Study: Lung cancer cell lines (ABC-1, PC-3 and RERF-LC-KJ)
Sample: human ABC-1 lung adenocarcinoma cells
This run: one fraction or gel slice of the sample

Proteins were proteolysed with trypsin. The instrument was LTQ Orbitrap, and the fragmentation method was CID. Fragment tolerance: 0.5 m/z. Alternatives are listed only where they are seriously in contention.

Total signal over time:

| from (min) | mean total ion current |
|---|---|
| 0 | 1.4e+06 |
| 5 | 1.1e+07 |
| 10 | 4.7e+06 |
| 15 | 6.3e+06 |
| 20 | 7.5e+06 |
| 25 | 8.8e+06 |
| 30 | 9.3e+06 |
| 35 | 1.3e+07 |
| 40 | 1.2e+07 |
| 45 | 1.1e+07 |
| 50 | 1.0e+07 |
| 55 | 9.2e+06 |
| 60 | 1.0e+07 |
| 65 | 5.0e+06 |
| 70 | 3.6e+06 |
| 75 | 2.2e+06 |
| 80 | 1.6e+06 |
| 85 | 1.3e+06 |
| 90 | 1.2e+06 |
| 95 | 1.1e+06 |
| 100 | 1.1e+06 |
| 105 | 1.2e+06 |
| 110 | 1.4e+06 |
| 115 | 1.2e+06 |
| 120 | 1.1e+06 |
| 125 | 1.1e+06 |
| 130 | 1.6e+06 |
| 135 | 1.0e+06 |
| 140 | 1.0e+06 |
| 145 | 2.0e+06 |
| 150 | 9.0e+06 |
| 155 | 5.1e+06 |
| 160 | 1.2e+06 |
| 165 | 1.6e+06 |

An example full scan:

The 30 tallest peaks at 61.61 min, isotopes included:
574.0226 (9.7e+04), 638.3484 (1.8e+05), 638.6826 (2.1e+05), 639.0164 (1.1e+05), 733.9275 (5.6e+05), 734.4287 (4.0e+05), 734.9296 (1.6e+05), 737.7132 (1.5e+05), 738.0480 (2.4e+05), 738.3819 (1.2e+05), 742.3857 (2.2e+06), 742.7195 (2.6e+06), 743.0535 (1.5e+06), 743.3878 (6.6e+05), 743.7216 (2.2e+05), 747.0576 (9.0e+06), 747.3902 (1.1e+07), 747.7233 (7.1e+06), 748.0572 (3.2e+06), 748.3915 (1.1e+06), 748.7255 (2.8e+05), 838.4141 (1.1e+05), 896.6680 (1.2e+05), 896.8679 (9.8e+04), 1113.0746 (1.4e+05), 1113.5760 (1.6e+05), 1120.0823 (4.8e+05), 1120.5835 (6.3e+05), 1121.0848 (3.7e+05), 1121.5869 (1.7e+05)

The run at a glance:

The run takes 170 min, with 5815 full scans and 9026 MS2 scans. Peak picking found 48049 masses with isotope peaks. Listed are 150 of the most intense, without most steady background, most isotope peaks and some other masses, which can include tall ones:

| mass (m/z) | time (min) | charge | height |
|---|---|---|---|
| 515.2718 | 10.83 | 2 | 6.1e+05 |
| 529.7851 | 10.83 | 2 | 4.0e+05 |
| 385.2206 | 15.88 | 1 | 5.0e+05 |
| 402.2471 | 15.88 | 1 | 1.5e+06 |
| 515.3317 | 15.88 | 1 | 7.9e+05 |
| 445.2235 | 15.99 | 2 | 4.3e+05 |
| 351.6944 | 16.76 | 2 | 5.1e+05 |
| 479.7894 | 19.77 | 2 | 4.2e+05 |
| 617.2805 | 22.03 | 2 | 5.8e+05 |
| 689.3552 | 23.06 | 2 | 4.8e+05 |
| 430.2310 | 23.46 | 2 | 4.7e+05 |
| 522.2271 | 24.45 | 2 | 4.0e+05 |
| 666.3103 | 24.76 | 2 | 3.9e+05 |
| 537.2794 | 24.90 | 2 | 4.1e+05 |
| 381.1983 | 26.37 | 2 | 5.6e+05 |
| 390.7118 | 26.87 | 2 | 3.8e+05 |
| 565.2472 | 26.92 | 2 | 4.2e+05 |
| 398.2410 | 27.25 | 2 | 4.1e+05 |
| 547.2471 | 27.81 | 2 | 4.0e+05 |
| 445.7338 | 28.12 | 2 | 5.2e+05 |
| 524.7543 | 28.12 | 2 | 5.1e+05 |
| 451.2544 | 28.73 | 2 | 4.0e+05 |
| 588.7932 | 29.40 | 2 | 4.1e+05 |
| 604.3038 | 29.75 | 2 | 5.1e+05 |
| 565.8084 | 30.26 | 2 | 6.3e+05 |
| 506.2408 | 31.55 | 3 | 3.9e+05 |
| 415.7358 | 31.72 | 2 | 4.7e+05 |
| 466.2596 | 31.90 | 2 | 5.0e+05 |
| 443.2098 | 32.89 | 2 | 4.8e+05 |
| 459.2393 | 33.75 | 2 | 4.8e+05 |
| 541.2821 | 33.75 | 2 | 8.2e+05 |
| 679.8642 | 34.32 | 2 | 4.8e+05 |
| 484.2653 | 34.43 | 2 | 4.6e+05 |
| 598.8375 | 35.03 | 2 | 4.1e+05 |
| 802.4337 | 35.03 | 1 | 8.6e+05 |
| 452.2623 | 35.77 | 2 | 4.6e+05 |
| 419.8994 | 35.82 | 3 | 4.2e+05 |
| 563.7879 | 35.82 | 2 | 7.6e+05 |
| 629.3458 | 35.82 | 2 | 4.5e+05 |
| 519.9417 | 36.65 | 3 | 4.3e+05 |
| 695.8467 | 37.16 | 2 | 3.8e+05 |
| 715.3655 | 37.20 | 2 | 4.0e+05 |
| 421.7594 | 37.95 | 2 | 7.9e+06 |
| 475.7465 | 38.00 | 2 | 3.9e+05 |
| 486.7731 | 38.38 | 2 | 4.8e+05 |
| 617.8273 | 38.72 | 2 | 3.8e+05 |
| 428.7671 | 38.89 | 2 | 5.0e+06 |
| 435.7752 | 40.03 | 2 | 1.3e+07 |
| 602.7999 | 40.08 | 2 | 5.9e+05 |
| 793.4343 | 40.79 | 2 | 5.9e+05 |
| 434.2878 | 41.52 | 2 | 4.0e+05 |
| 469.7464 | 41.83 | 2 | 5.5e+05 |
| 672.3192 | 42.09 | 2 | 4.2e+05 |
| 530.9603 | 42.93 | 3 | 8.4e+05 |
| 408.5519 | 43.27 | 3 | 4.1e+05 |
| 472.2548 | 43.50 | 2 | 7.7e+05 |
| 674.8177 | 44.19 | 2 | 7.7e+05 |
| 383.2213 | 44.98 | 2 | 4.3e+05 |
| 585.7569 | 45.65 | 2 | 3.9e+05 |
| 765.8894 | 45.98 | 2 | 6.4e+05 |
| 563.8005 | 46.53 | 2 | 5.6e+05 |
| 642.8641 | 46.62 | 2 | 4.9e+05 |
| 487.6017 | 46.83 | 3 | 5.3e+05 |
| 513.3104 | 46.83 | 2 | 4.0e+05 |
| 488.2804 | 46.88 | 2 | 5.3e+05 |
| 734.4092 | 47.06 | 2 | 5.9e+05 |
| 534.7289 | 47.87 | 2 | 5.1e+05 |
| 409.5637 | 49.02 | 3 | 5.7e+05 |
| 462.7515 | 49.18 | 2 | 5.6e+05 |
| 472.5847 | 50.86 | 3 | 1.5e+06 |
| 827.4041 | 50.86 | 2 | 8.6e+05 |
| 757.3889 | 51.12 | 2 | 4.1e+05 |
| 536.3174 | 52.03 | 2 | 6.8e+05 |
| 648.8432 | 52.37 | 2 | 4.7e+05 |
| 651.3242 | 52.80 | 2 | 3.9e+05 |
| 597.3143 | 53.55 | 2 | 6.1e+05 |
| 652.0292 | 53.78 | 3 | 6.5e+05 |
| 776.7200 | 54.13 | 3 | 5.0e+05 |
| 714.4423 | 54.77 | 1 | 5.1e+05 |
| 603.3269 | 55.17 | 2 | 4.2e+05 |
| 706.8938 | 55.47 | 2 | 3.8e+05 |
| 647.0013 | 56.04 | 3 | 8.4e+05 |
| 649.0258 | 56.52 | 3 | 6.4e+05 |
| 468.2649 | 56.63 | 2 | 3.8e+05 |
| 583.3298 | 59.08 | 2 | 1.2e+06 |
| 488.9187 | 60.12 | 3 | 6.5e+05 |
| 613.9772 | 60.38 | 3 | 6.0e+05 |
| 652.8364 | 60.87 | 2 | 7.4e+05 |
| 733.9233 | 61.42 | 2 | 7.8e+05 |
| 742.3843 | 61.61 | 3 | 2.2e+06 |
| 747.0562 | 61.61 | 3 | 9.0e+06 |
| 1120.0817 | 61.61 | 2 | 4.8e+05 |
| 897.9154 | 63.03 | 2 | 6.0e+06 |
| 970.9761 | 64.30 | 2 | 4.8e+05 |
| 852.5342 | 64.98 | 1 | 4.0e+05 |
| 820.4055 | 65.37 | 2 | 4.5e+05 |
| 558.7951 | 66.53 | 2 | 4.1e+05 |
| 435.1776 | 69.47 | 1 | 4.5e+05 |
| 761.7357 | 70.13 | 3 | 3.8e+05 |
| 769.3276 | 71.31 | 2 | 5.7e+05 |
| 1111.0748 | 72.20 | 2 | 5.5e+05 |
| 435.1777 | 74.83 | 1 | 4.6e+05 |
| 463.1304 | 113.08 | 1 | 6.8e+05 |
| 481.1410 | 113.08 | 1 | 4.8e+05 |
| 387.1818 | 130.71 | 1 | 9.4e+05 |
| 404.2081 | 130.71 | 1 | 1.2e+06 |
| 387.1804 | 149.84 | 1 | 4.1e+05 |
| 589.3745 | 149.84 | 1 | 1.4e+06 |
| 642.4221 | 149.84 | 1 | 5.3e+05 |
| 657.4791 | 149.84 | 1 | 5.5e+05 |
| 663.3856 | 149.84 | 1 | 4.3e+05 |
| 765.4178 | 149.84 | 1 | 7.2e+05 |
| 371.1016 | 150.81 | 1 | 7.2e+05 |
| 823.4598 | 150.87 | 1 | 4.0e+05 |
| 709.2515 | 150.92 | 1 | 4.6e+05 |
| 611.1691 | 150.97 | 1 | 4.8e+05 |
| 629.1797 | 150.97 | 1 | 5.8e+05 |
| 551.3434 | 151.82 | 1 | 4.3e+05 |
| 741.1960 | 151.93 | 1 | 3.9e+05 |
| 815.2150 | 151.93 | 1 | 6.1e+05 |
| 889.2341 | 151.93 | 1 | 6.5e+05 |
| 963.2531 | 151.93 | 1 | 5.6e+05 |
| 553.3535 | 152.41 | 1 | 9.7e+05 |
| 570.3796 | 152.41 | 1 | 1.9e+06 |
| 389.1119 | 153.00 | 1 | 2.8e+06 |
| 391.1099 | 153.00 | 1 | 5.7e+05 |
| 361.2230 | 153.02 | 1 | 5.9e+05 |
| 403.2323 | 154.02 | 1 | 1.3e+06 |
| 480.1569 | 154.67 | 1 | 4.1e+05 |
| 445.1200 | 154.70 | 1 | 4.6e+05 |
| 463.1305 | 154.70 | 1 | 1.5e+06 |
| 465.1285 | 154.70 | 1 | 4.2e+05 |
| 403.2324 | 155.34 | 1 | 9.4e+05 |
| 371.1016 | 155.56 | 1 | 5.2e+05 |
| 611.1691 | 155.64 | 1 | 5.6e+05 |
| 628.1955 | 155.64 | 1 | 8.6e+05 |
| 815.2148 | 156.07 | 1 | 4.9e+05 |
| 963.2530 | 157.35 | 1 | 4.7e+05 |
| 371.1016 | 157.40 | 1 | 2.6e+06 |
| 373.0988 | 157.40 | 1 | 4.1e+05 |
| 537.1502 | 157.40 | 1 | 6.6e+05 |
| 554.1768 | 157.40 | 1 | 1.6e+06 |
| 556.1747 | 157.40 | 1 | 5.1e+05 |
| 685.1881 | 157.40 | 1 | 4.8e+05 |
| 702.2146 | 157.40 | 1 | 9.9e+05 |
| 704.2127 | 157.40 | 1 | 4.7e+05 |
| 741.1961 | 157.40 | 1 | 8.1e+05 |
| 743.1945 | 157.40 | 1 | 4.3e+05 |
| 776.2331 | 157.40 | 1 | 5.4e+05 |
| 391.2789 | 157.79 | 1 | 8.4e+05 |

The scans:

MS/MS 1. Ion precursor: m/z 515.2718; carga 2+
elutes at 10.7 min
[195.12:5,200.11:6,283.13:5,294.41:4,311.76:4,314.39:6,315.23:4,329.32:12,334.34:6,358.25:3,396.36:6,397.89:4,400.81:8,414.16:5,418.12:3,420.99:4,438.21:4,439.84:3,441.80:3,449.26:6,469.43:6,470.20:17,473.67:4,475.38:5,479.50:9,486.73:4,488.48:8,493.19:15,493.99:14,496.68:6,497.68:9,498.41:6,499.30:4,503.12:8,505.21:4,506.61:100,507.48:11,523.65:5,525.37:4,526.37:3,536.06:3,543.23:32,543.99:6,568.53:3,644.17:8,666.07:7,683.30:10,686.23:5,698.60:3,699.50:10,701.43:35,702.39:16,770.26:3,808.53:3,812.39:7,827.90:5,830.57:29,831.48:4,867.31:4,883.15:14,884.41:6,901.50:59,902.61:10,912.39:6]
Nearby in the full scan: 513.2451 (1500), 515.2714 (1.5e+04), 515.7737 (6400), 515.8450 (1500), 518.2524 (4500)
Suggested sequence: KAEGTPNQGK - 99%
From: Ribosome-binding protein 1 (RRBP1, Q9P2E9)
Matched peaks: y5 (543.23), y7 (701.43), y8 (830.57), y9 (901.50), b2 (200.11), b3 (329.32), y7-H2O (683.30), y8-H2O (812.39), b5-H2O (469.43), b5-NH3 (470.20), b8-H2O (808.53), a4 (358.25), parent-H2O^2 (506.61), y7+i (702.39), y8+i (831.48), y9+i (902.61)

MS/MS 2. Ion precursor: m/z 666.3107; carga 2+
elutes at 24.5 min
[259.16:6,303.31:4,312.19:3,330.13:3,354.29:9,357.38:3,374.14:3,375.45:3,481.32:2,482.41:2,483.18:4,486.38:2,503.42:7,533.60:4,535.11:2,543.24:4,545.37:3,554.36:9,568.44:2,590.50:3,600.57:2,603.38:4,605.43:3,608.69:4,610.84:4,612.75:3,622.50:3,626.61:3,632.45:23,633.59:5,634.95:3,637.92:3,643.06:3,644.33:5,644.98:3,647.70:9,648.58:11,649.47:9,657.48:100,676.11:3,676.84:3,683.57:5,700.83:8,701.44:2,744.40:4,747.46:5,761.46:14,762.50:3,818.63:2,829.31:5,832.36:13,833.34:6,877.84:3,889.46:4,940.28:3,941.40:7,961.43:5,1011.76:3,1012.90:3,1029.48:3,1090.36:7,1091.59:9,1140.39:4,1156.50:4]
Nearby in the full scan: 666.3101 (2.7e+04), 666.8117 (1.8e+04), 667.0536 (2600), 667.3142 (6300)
Suggested sequence: QLEEAEEEAQR - 99%
From: Myosin-9 (MYH9, P35579)
Matched peaks: y2 (303.31), y3 (374.14), y4 (503.42), y5 (632.45), y6 (761.46), y7 (832.36), y8 (961.43), y9 (1090.36), b7 (829.31), b9 (1029.48), y6-NH3 (744.40), b3-NH3 (354.29), b4-NH3 (483.18), b5-NH3 (554.36), b8-NH3 (941.40), b10-NH3 (1140.39), parent-H2O^2 (657.48), y5+i (633.59), y6+i (762.50), y7+i (833.34)

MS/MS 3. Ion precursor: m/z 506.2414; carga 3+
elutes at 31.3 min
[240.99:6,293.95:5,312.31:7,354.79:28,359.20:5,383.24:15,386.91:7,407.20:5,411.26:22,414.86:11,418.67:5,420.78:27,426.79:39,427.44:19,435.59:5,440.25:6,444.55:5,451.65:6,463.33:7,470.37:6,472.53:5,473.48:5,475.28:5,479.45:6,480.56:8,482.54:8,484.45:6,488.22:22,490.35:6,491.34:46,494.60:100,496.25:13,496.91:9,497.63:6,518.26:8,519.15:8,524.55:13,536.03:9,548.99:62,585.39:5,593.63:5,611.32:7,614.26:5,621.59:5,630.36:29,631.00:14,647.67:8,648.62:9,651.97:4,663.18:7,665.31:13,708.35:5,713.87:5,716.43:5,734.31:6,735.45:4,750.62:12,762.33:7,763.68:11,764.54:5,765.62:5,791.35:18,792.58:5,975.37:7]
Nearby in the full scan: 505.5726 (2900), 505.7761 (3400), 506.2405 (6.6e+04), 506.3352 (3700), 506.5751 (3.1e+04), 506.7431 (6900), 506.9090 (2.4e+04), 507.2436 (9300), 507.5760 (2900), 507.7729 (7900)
Suggested sequence: QEYDESGPSIVHR - 99%
From: Actin, cytoplasmic 2 (ACTG1, P63261) (or a close relative)
Matched peaks: y2 (312.31), y3 (411.26), y4 (524.55), y5 (611.32), y6 (708.35), y6^2 (354.79), y7^2 (383.24), y8^2 (426.79), y9^2 (491.34), y10^2 (548.99), y11^2 (630.36), y11^3 (420.78), b4 (536.03), b5 (665.31), b4-H2O (518.26), b6-H2O (734.31), b7-H2O (791.35), b9-H2O^2 (488.22)

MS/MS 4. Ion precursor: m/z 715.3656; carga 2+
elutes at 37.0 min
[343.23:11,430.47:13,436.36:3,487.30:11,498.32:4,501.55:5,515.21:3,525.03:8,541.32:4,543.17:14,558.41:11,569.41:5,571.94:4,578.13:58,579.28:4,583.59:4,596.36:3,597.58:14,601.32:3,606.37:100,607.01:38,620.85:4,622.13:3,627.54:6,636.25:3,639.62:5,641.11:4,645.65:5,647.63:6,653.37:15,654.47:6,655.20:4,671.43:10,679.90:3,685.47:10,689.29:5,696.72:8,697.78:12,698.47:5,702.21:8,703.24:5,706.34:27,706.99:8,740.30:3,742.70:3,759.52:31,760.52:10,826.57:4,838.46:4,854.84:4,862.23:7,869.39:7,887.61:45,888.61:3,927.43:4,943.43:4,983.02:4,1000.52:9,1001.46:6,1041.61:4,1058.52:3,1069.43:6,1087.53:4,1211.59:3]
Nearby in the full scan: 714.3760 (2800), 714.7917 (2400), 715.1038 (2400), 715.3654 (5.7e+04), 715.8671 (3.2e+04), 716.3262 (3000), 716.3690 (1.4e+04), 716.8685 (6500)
Suggested sequence: AFGPGLQGGSAGSPAR - 99%
From: Filamin-A (FLNA, P21333)
Matched peaks: y3 (343.23), y5 (487.30), y6 (558.41), y9 (759.52), y10 (887.61), y13^2 (578.13), y14 (1211.59), y14^2 (606.37), b6 (543.17), b7 (671.43), b11 (943.43), b13 (1087.53), y6-NH3 (541.32), y8-NH3 (685.47), y10-H2O (869.39), y14-H2O^2 (597.58), b7-H2O (653.37), y4 or b5 (430.47), y11 or b12 (1000.52), parent-H2O^2 (706.34), y9+i (760.52), y10+i (888.61)

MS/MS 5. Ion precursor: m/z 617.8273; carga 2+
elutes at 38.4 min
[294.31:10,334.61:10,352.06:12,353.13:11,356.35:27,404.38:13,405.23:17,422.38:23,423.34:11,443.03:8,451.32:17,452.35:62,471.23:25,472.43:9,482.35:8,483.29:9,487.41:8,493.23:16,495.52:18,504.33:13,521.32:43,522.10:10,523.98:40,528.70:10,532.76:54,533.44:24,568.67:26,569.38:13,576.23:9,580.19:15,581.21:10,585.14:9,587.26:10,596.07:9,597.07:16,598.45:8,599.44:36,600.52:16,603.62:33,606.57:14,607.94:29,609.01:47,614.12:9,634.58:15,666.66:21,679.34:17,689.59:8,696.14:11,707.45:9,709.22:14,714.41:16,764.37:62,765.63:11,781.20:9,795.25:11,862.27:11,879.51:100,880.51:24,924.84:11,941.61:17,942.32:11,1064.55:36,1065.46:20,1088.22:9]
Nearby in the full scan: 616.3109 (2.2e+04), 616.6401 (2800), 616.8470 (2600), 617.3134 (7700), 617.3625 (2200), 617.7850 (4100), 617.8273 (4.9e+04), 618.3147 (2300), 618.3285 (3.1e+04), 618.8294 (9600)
Suggested sequence: VAGQDGSVVQFK - 99%
From: Small ubiquitin-related modifier 2 (SUMO2, P61956) (or a close relative)
Matched peaks: y2 (294.31), y3 (422.38), y4 (521.32), y6 (707.45), y7 (764.37), y8 (879.51), y10 (1064.55), y10^2 (532.76), b4 (356.35), b5 (471.23), b8 (714.41), b10 (941.61), y3-H2O (404.38), y3-NH3 (405.23), y6-H2O (689.59), y10-H2O^2 (523.98), b7-NH3 (598.45), y4-NH3 or y9^2 (504.33), parent-H2O^2 (609.01), b5+i (472.43), y8+i (880.51), y10+i (1065.46)

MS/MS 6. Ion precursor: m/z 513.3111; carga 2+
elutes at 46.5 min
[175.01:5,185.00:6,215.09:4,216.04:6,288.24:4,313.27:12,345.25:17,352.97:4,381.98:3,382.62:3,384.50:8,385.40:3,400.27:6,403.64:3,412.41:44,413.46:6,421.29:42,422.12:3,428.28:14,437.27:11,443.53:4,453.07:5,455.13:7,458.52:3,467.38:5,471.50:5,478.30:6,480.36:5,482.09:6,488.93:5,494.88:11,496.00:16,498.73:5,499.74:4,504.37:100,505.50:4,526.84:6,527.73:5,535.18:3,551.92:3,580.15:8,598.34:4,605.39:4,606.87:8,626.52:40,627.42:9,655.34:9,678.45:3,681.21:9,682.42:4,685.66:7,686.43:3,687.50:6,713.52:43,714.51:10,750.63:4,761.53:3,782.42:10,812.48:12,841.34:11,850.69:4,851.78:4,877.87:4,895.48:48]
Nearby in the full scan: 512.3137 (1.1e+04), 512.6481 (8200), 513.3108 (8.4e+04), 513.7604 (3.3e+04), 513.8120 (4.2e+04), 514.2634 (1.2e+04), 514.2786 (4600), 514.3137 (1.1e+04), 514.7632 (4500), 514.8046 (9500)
Suggested sequence: ALQSPALGLR - 99%
From: Ras GTPase-activating-like protein IQGAP1 (IQGAP1, P46940)
Matched peaks: y2 (288.24), y3 (345.25), y4 (458.52), y6 (626.52), y7 (713.52), y8 (841.34), y8^2 (421.29), b3 (313.27), b4 (400.27), b7 (681.21), y8-H2O^2 (412.41), b5-NH3 (480.36), parent-H2O^2 (504.37), y6+i (627.42), y7+i (714.51)

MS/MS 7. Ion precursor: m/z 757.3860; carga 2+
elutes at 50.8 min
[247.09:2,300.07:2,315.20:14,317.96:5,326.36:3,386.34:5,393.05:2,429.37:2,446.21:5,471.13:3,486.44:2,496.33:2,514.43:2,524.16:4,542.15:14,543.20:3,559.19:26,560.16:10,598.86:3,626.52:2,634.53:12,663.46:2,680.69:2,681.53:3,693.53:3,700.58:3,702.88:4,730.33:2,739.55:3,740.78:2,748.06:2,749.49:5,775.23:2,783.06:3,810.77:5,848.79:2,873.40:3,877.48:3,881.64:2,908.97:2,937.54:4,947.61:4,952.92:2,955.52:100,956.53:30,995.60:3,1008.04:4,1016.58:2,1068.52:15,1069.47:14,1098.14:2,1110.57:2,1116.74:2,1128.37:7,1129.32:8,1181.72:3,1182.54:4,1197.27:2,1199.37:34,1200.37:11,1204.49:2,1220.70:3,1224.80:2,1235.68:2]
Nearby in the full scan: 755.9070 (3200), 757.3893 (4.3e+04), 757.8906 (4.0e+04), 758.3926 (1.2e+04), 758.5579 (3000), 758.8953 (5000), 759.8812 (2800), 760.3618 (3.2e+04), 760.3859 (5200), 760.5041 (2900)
Suggested sequence: DMAQLPETEIAPAK - 99%
From: Microtubule-associated protein 4 (MAP4, P27816)
Matched peaks: y3 (315.20), y4 (386.34), y9 (955.52), y10 (1068.52), y11^2 (598.86), y12^2 (634.53), b3 (317.96), b4 (446.21), b5 (559.19), b10 (1128.37), b11 (1199.37), y9-H2O (937.54), b3-H2O (300.07), b5-NH3 (542.15), b10-H2O (1110.57), b11-NH3 (1182.54), b5-NH3+i (543.20), b5+i (560.16), y9+i (956.53), b11+i (1200.37)

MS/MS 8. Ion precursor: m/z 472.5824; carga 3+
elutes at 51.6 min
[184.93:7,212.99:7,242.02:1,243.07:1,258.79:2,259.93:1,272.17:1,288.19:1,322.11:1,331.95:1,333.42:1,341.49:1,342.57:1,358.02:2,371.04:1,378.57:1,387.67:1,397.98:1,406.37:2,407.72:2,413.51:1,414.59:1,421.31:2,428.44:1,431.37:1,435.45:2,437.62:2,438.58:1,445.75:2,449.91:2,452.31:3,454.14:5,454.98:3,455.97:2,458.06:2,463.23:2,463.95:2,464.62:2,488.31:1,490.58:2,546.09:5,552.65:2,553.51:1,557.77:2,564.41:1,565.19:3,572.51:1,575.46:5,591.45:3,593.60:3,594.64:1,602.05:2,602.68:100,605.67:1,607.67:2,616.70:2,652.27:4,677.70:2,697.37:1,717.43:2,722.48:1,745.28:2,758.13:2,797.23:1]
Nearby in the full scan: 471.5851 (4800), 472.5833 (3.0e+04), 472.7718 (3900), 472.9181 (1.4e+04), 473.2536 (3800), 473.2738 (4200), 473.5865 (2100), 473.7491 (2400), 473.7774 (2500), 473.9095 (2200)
Suggested sequence: IVLDNSVFSEHR - 90%
From: Clathrin heavy chain 1 (CLTC, Q00610) (or a close relative)
Matched peaks: y9^2 (546.09), y10^2 (602.68), b2 (212.99)

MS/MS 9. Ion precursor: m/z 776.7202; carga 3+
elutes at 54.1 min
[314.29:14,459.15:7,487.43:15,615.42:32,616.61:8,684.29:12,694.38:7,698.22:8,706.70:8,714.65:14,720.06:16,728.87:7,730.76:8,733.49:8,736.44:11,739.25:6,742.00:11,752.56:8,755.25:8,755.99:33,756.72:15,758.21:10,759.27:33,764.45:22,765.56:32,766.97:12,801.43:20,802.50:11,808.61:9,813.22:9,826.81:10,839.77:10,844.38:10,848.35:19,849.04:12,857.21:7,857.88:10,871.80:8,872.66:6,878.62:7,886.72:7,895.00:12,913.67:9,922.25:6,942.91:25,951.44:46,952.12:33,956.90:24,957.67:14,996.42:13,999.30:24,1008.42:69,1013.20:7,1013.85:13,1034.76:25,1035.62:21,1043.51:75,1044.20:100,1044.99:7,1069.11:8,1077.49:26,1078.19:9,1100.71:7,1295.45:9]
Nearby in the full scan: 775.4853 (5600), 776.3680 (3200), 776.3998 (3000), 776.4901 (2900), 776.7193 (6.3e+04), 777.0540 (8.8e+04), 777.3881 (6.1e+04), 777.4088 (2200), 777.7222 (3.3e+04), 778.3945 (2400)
Suggested sequence: NQALNTDNYGHDLASVQALQR - 99%
From: Spectrin alpha chain, non-erythrocytic 1 (SPTAN1, Q13813)
Matched peaks: y4 (487.43), y5 (615.42), y6 (714.65), y7 (801.43), y10 (1100.71), y15^2 (844.38), y17^2 (951.44), y18^2 (1008.42), y19^2 (1043.51), b3 (314.29), b13^2 (728.87), b14^2 (764.45), b16^2 (857.88), b19^2 (1013.85), b20^2 (1077.49), y18-H2O^2 (999.30), b13-H2O^2 (720.06), b9 or y19-H2O^2 (1034.76), y5+i (616.61), y7+i (802.50)

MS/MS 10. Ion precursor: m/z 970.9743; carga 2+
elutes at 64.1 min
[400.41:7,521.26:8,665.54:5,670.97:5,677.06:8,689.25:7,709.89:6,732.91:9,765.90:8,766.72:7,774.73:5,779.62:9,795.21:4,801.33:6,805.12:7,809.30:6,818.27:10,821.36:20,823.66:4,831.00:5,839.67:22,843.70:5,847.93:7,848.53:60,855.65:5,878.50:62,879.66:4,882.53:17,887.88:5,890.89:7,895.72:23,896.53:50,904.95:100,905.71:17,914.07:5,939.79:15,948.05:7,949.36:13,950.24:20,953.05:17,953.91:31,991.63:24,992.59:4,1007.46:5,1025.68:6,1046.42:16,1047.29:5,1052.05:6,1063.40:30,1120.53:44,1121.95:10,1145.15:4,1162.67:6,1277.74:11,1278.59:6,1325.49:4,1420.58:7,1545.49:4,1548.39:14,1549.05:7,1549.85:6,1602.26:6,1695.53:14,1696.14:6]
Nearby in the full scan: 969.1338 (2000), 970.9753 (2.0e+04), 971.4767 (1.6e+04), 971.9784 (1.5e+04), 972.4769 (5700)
Suggested sequence: LGEHNIDVLEGNEQFIN - 99%
From: Trypsin (P00761, Sus scrofa), a common contaminant
Matched peaks: y4 (521.26), y7 (821.36), y8 (950.24), y9 (1063.40), y10 (1162.67), y11 (1277.74), b7 (779.62), b8 (878.50), b9 (991.63), b10 (1120.53), b13 (1420.58), b15 (1695.53), b15^2 (848.53), b16^2 (904.95), y9-NH3 (1046.42), b8+i (879.66), b9+i (992.59), y9-NH3+i (1047.29), y11+i (1278.59)

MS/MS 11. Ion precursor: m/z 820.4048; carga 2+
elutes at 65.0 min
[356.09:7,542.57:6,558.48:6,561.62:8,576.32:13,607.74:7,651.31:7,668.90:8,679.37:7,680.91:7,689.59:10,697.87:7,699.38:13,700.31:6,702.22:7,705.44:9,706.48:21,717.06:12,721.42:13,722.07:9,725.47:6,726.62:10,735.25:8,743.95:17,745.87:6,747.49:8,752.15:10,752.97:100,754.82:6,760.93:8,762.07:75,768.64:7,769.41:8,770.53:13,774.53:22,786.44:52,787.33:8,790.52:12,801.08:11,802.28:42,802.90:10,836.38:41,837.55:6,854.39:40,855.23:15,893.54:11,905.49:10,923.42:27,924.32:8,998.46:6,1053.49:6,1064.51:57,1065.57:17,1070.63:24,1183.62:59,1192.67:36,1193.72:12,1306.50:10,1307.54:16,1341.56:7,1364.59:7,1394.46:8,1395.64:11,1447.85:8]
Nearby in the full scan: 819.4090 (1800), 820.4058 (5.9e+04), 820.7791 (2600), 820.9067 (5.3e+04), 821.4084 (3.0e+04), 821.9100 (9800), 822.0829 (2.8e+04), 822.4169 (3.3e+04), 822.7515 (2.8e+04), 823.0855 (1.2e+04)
Suggested sequence: TPEELFHPLGADSQV - 99%
From: Solute carrier family 2, facilitated glucose transporter member 1 (SLC2A1, P11166)
Matched peaks: y6 (576.32), y8 (786.44), y9 (923.42), y10 (1070.63), y11 (1183.62), y13^2 (721.42), b7 (854.39), b9 (1064.51), b11 (1192.67), b12 (1307.54), b13^2 (697.87), b14^2 (762.07), y8-NH3 (769.41), y9-H2O (905.49), y10-NH3 (1053.49), y14-H2O^2 (760.93), b6-H2O (699.38), b7-H2O (836.38), y8+i (787.33), b7-H2O+i (837.55), b7+i (855.23), y9+i (924.32), b9+i (1065.57), b11+i (1193.72)

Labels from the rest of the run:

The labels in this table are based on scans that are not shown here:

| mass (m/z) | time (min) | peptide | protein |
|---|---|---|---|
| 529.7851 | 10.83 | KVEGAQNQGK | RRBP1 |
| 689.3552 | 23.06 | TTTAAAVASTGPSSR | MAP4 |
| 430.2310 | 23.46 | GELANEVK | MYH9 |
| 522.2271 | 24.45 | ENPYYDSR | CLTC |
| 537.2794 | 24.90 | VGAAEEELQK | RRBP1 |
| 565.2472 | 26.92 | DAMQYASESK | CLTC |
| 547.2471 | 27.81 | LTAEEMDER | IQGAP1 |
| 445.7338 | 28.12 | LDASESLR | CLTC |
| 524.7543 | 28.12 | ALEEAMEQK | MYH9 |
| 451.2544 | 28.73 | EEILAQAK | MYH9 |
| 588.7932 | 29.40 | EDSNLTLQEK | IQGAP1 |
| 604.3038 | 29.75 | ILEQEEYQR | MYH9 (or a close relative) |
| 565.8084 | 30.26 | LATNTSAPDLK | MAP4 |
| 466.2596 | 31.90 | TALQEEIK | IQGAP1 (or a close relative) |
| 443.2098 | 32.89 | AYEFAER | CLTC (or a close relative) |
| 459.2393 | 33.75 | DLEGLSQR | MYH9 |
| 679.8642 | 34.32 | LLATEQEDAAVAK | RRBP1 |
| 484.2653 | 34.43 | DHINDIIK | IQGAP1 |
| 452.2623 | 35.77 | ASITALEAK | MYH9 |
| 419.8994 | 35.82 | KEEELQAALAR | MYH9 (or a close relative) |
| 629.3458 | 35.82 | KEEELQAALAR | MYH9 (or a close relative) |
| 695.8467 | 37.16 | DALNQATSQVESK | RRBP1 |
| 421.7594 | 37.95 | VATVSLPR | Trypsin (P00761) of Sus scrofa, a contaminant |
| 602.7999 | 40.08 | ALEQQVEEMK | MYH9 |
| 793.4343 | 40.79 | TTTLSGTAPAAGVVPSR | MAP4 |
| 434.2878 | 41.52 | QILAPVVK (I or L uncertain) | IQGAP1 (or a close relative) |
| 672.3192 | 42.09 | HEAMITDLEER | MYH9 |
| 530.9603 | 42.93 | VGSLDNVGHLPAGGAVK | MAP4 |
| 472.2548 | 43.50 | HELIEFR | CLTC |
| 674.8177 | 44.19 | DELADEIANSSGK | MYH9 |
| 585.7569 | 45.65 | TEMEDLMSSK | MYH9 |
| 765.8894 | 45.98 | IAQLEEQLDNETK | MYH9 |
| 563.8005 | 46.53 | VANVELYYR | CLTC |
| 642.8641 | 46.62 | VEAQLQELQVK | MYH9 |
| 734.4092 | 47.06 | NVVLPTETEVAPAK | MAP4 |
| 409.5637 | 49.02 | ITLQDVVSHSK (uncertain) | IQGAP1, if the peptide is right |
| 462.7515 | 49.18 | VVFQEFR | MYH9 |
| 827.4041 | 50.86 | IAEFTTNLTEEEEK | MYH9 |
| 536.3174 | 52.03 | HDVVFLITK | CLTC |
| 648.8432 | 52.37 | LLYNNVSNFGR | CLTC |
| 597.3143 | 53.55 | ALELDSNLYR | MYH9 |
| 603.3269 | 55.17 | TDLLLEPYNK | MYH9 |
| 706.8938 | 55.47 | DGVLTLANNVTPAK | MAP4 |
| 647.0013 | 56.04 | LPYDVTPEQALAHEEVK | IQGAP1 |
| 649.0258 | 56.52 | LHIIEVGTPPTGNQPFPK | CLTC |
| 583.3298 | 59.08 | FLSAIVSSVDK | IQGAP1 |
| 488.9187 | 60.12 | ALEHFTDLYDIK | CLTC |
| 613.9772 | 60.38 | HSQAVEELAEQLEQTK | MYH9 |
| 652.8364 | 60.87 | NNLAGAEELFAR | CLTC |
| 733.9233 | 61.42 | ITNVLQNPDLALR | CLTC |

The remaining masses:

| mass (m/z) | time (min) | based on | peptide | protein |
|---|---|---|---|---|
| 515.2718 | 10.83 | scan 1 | KAEGTPNQGK | RRBP1 |
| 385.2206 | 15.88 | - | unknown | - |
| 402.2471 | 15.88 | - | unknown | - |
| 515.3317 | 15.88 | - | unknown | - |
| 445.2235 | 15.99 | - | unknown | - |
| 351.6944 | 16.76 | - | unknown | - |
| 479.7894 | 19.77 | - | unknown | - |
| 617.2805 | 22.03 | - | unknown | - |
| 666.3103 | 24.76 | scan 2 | QLEEAEEEAQR | MYH9 |
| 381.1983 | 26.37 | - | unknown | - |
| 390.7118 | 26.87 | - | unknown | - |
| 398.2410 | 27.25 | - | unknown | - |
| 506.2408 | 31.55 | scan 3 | QEYDESGPSIVHR | ACTG1 (or a close relative) |
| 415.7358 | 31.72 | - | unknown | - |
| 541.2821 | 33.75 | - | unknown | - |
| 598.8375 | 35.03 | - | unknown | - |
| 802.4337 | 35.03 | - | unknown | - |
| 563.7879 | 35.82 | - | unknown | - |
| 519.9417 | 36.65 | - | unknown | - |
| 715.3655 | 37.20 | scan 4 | AFGPGLQGGSAGSPAR | FLNA |
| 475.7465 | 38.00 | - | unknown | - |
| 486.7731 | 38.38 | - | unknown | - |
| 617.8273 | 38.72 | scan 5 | VAGQDGSVVQFK | SUMO2 (or a close relative) |
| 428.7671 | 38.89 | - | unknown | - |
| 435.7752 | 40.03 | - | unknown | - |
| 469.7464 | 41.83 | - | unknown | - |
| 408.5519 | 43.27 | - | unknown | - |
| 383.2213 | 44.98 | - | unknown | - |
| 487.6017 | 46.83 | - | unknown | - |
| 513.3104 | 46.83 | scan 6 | ALQSPALGLR | IQGAP1 |
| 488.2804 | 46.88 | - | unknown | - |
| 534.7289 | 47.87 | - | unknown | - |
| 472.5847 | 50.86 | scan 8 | IVLDNSVFSEHR | CLTC (or a close relative) |
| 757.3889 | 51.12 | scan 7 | DMAQLPETEIAPAK | MAP4 |
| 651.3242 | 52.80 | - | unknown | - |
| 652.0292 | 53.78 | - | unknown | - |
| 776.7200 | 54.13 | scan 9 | NQALNTDNYGHDLASVQALQR | SPTAN1 |
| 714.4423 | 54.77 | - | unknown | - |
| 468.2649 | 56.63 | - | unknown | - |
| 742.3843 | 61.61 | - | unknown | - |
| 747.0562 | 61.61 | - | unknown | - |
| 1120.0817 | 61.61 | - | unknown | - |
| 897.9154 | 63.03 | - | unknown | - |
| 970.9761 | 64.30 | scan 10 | LGEHNIDVLEGNEQFIN | Trypsin (P00761) of Sus scrofa, a contaminant |
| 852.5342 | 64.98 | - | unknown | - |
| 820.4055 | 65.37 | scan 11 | TPEELFHPLGADSQV | SLC2A1 |
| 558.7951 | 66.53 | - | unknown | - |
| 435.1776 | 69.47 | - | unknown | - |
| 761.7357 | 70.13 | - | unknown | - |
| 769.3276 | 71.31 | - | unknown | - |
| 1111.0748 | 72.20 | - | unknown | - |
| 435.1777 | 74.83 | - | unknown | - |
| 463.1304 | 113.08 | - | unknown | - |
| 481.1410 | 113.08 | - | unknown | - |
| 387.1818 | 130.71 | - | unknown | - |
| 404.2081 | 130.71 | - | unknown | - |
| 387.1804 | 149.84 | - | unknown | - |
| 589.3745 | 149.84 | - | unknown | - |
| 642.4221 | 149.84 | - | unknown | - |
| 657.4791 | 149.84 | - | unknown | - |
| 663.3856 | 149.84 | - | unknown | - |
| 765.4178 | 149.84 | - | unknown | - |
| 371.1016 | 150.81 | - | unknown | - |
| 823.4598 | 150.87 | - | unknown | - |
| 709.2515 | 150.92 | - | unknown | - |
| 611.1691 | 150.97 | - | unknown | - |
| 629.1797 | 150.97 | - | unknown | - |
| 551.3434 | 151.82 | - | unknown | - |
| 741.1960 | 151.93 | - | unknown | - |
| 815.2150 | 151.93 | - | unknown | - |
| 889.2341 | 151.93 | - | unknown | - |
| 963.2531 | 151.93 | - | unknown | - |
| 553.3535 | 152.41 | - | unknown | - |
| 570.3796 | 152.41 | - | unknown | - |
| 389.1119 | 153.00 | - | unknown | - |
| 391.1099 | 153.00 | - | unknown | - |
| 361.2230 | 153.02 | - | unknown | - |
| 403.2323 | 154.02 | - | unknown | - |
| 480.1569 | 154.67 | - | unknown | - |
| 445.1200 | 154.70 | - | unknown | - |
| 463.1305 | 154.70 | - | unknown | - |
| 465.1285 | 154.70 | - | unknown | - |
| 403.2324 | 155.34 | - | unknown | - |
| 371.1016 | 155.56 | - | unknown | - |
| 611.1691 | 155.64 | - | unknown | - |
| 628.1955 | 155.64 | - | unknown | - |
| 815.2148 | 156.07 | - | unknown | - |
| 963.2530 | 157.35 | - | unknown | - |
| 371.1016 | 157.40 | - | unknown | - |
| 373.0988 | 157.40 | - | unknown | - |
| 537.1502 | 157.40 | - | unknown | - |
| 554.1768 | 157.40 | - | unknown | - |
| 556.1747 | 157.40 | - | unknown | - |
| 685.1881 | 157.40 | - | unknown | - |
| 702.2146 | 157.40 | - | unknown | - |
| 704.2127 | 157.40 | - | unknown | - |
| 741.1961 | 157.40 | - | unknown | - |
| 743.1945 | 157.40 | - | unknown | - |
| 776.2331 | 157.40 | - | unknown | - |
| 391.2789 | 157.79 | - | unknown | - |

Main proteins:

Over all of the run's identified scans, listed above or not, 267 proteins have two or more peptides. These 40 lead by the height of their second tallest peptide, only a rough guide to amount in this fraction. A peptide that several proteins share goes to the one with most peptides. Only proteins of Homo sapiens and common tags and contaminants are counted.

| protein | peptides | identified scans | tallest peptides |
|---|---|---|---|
| Trypsin (P00761, Sus scrofa), a common contaminant | 7 | 18 | 7.9e+06 1.2e+06 8.2e+05 |
| Ras GTPase-activating-like protein IQGAP1 (IQGAP1, P46940) | 46 | 68 | 1.2e+06 8.4e+05 5.7e+05 |
| Clathrin heavy chain 1 (CLTC, Q00610) | 49 | 75 | 1.5e+06 7.8e+05 7.7e+05 |
| Myosin-9 (MYH9, P35579) | 75 | 116 | 8.6e+05 7.7e+05 6.4e+05 |
| Microtubule-associated protein 4 (MAP4, P27816) | 41 | 55 | 8.4e+05 6.3e+05 6.2e+05 |
| Ribosome-binding protein 1 (RRBP1, Q9P2E9) | 57 | 64 | 6.1e+05 4.8e+05 4.1e+05 |
| Filamin-A (FLNA, P21333) | 66 | 72 | 4.5e+05 4.0e+05 3.7e+05 |
| Actin, cytoplasmic 2 (ACTG1, P63261) (or a close relative) | 12 | 15 | 4.1e+05 3.9e+05 3.2e+05 |
| Solute carrier family 2, facilitated glucose transporter member 1 (SLC2A1, P11166) | 7 | 10 | 4.5e+05 3.7e+05 3.1e+05 |
| Elongation factor 1-alpha 1 (EEF1A1, P68104) (or a close relative) | 9 | 11 | 6.1e+05 3.6e+05 3.3e+05 |
| Periplakin (PPL, O60437) | 67 | 82 | 3.4e+05 3.4e+05 2.6e+05 |
| Spectrin alpha chain, non-erythrocytic 1 (SPTAN1, Q13813) | 62 | 69 | 5.0e+05 3.4e+05 2.6e+05 |
| Nuclear mitotic apparatus protein 1 (NUMA1, Q14980) | 64 | 81 | 3.4e+05 2.8e+05 2.7e+05 |
| Bifunctional glutamate/proline--tRNA ligase (EPRS1, P07814) | 30 | 39 | 3.2e+05 2.8e+05 2.7e+05 |
| Neuroblast differentiation-associated protein AHNAK (AHNAK, Q09666) | 56 | 57 | 2.7e+05 2.7e+05 1.8e+05 |
| Filamin-B (FLNB, O75369) | 63 | 72 | 3.5e+05 2.4e+05 2.3e+05 |
| Hypoxia up-regulated protein 1 (HYOU1, Q9Y4L1) | 21 | 24 | 2.3e+05 2.1e+05 1.7e+05 |
| Plectin (PLEC, Q15149) | 73 | 74 | 1.7e+05 1.7e+05 1.5e+05 |
| Small ubiquitin-related modifier 2 (SUMO2, P61956) | 2 | 2 | 3.8e+05 1.7e+05 |
| Myoferlin (MYOF, Q9NZM1) | 31 | 33 | 1.7e+05 1.6e+05 1.4e+05 |
| Coatomer subunit alpha (COPA, P53621) | 22 | 24 | 2.6e+05 1.6e+05 1.5e+05 |
| Signal peptide peptidase (HM13, Q8TCT9) | 7 | 7 | 1.9e+05 1.6e+05 9.1e+04 |
| Reticulon-4 (RTN4, Q9NQC3) | 5 | 5 | 1.7e+05 1.6e+05 2.1e+04 |
| Envoplakin (EVPL, Q92817) | 45 | 45 | 1.8e+05 1.5e+05 1.3e+05 |
| Kinectin (KTN1, Q86UP2) | 37 | 42 | 1.7e+05 1.5e+05 1.5e+05 |
| Vigilin (HDLBP, Q00341) | 23 | 24 | 1.6e+05 1.4e+05 1.1e+05 |
| UDP-glucose:glycoprotein glucosyltransferase 1 (UGGT1, Q9NYU2) | 19 | 21 | 1.5e+05 1.4e+05 1.2e+05 |
| Heat shock protein HSP 90-beta (HSP90AB1, P08238) | 15 | 16 | 1.7e+05 1.4e+05 1.4e+05 |
| Talin-1 (TLN1, Q9Y490) | 25 | 25 | 1.6e+05 1.3e+05 8.4e+04 |
| Protein AHNAK2 (AHNAK2, Q8IVF2) | 10 | 10 | 1.7e+05 1.3e+05 5.2e+04 |
| L-lactate dehydrogenase B chain (LDHB, P07195) | 7 | 7 | 1.7e+05 1.3e+05 1.0e+05 |
| Eukaryotic translation initiation factor 4 gamma 1 (EIF4G1, Q04637) | 25 | 26 | 1.5e+05 1.2e+05 9.9e+04 |
| ATP-dependent RNA helicase A (DHX9, Q08211) | 19 | 19 | 1.3e+05 1.2e+05 1.0e+05 |
| Keratin, type II cytoskeletal 7 (KRT7, P08729) | 16 | 16 | 1.3e+05 1.2e+05 1.2e+05 |
| Nuclear autoantigenic sperm protein (NASP, P49321) | 14 | 14 | 1.4e+05 1.2e+05 1.0e+05 |
| LIM domain only protein 7 (LMO7, Q8WWI1) | 25 | 28 | 1.1e+05 1.0e+05 9.4e+04 |
| L-lactate dehydrogenase A chain (LDHA, P00338) | 4 | 5 | 1.2e+05 1.0e+05 5.0e+04 |
| Spectrin beta chain, non-erythrocytic 1 (SPTBN1, Q01082) | 43 | 45 | 1.0e+05 9.9e+04 9.2e+04 |
| Sarcoplasmic/endoplasmic reticulum calcium ATPase 2 (ATP2A2, P16615) | 10 | 10 | 1.0e+05 9.9e+04 7.2e+04 |
| Protein mono-ADP-ribosyltransferase PARP4 (PARP4, Q9UKK3) | 18 | 18 | 1.2e+05 9.8e+04 7.5e+04 |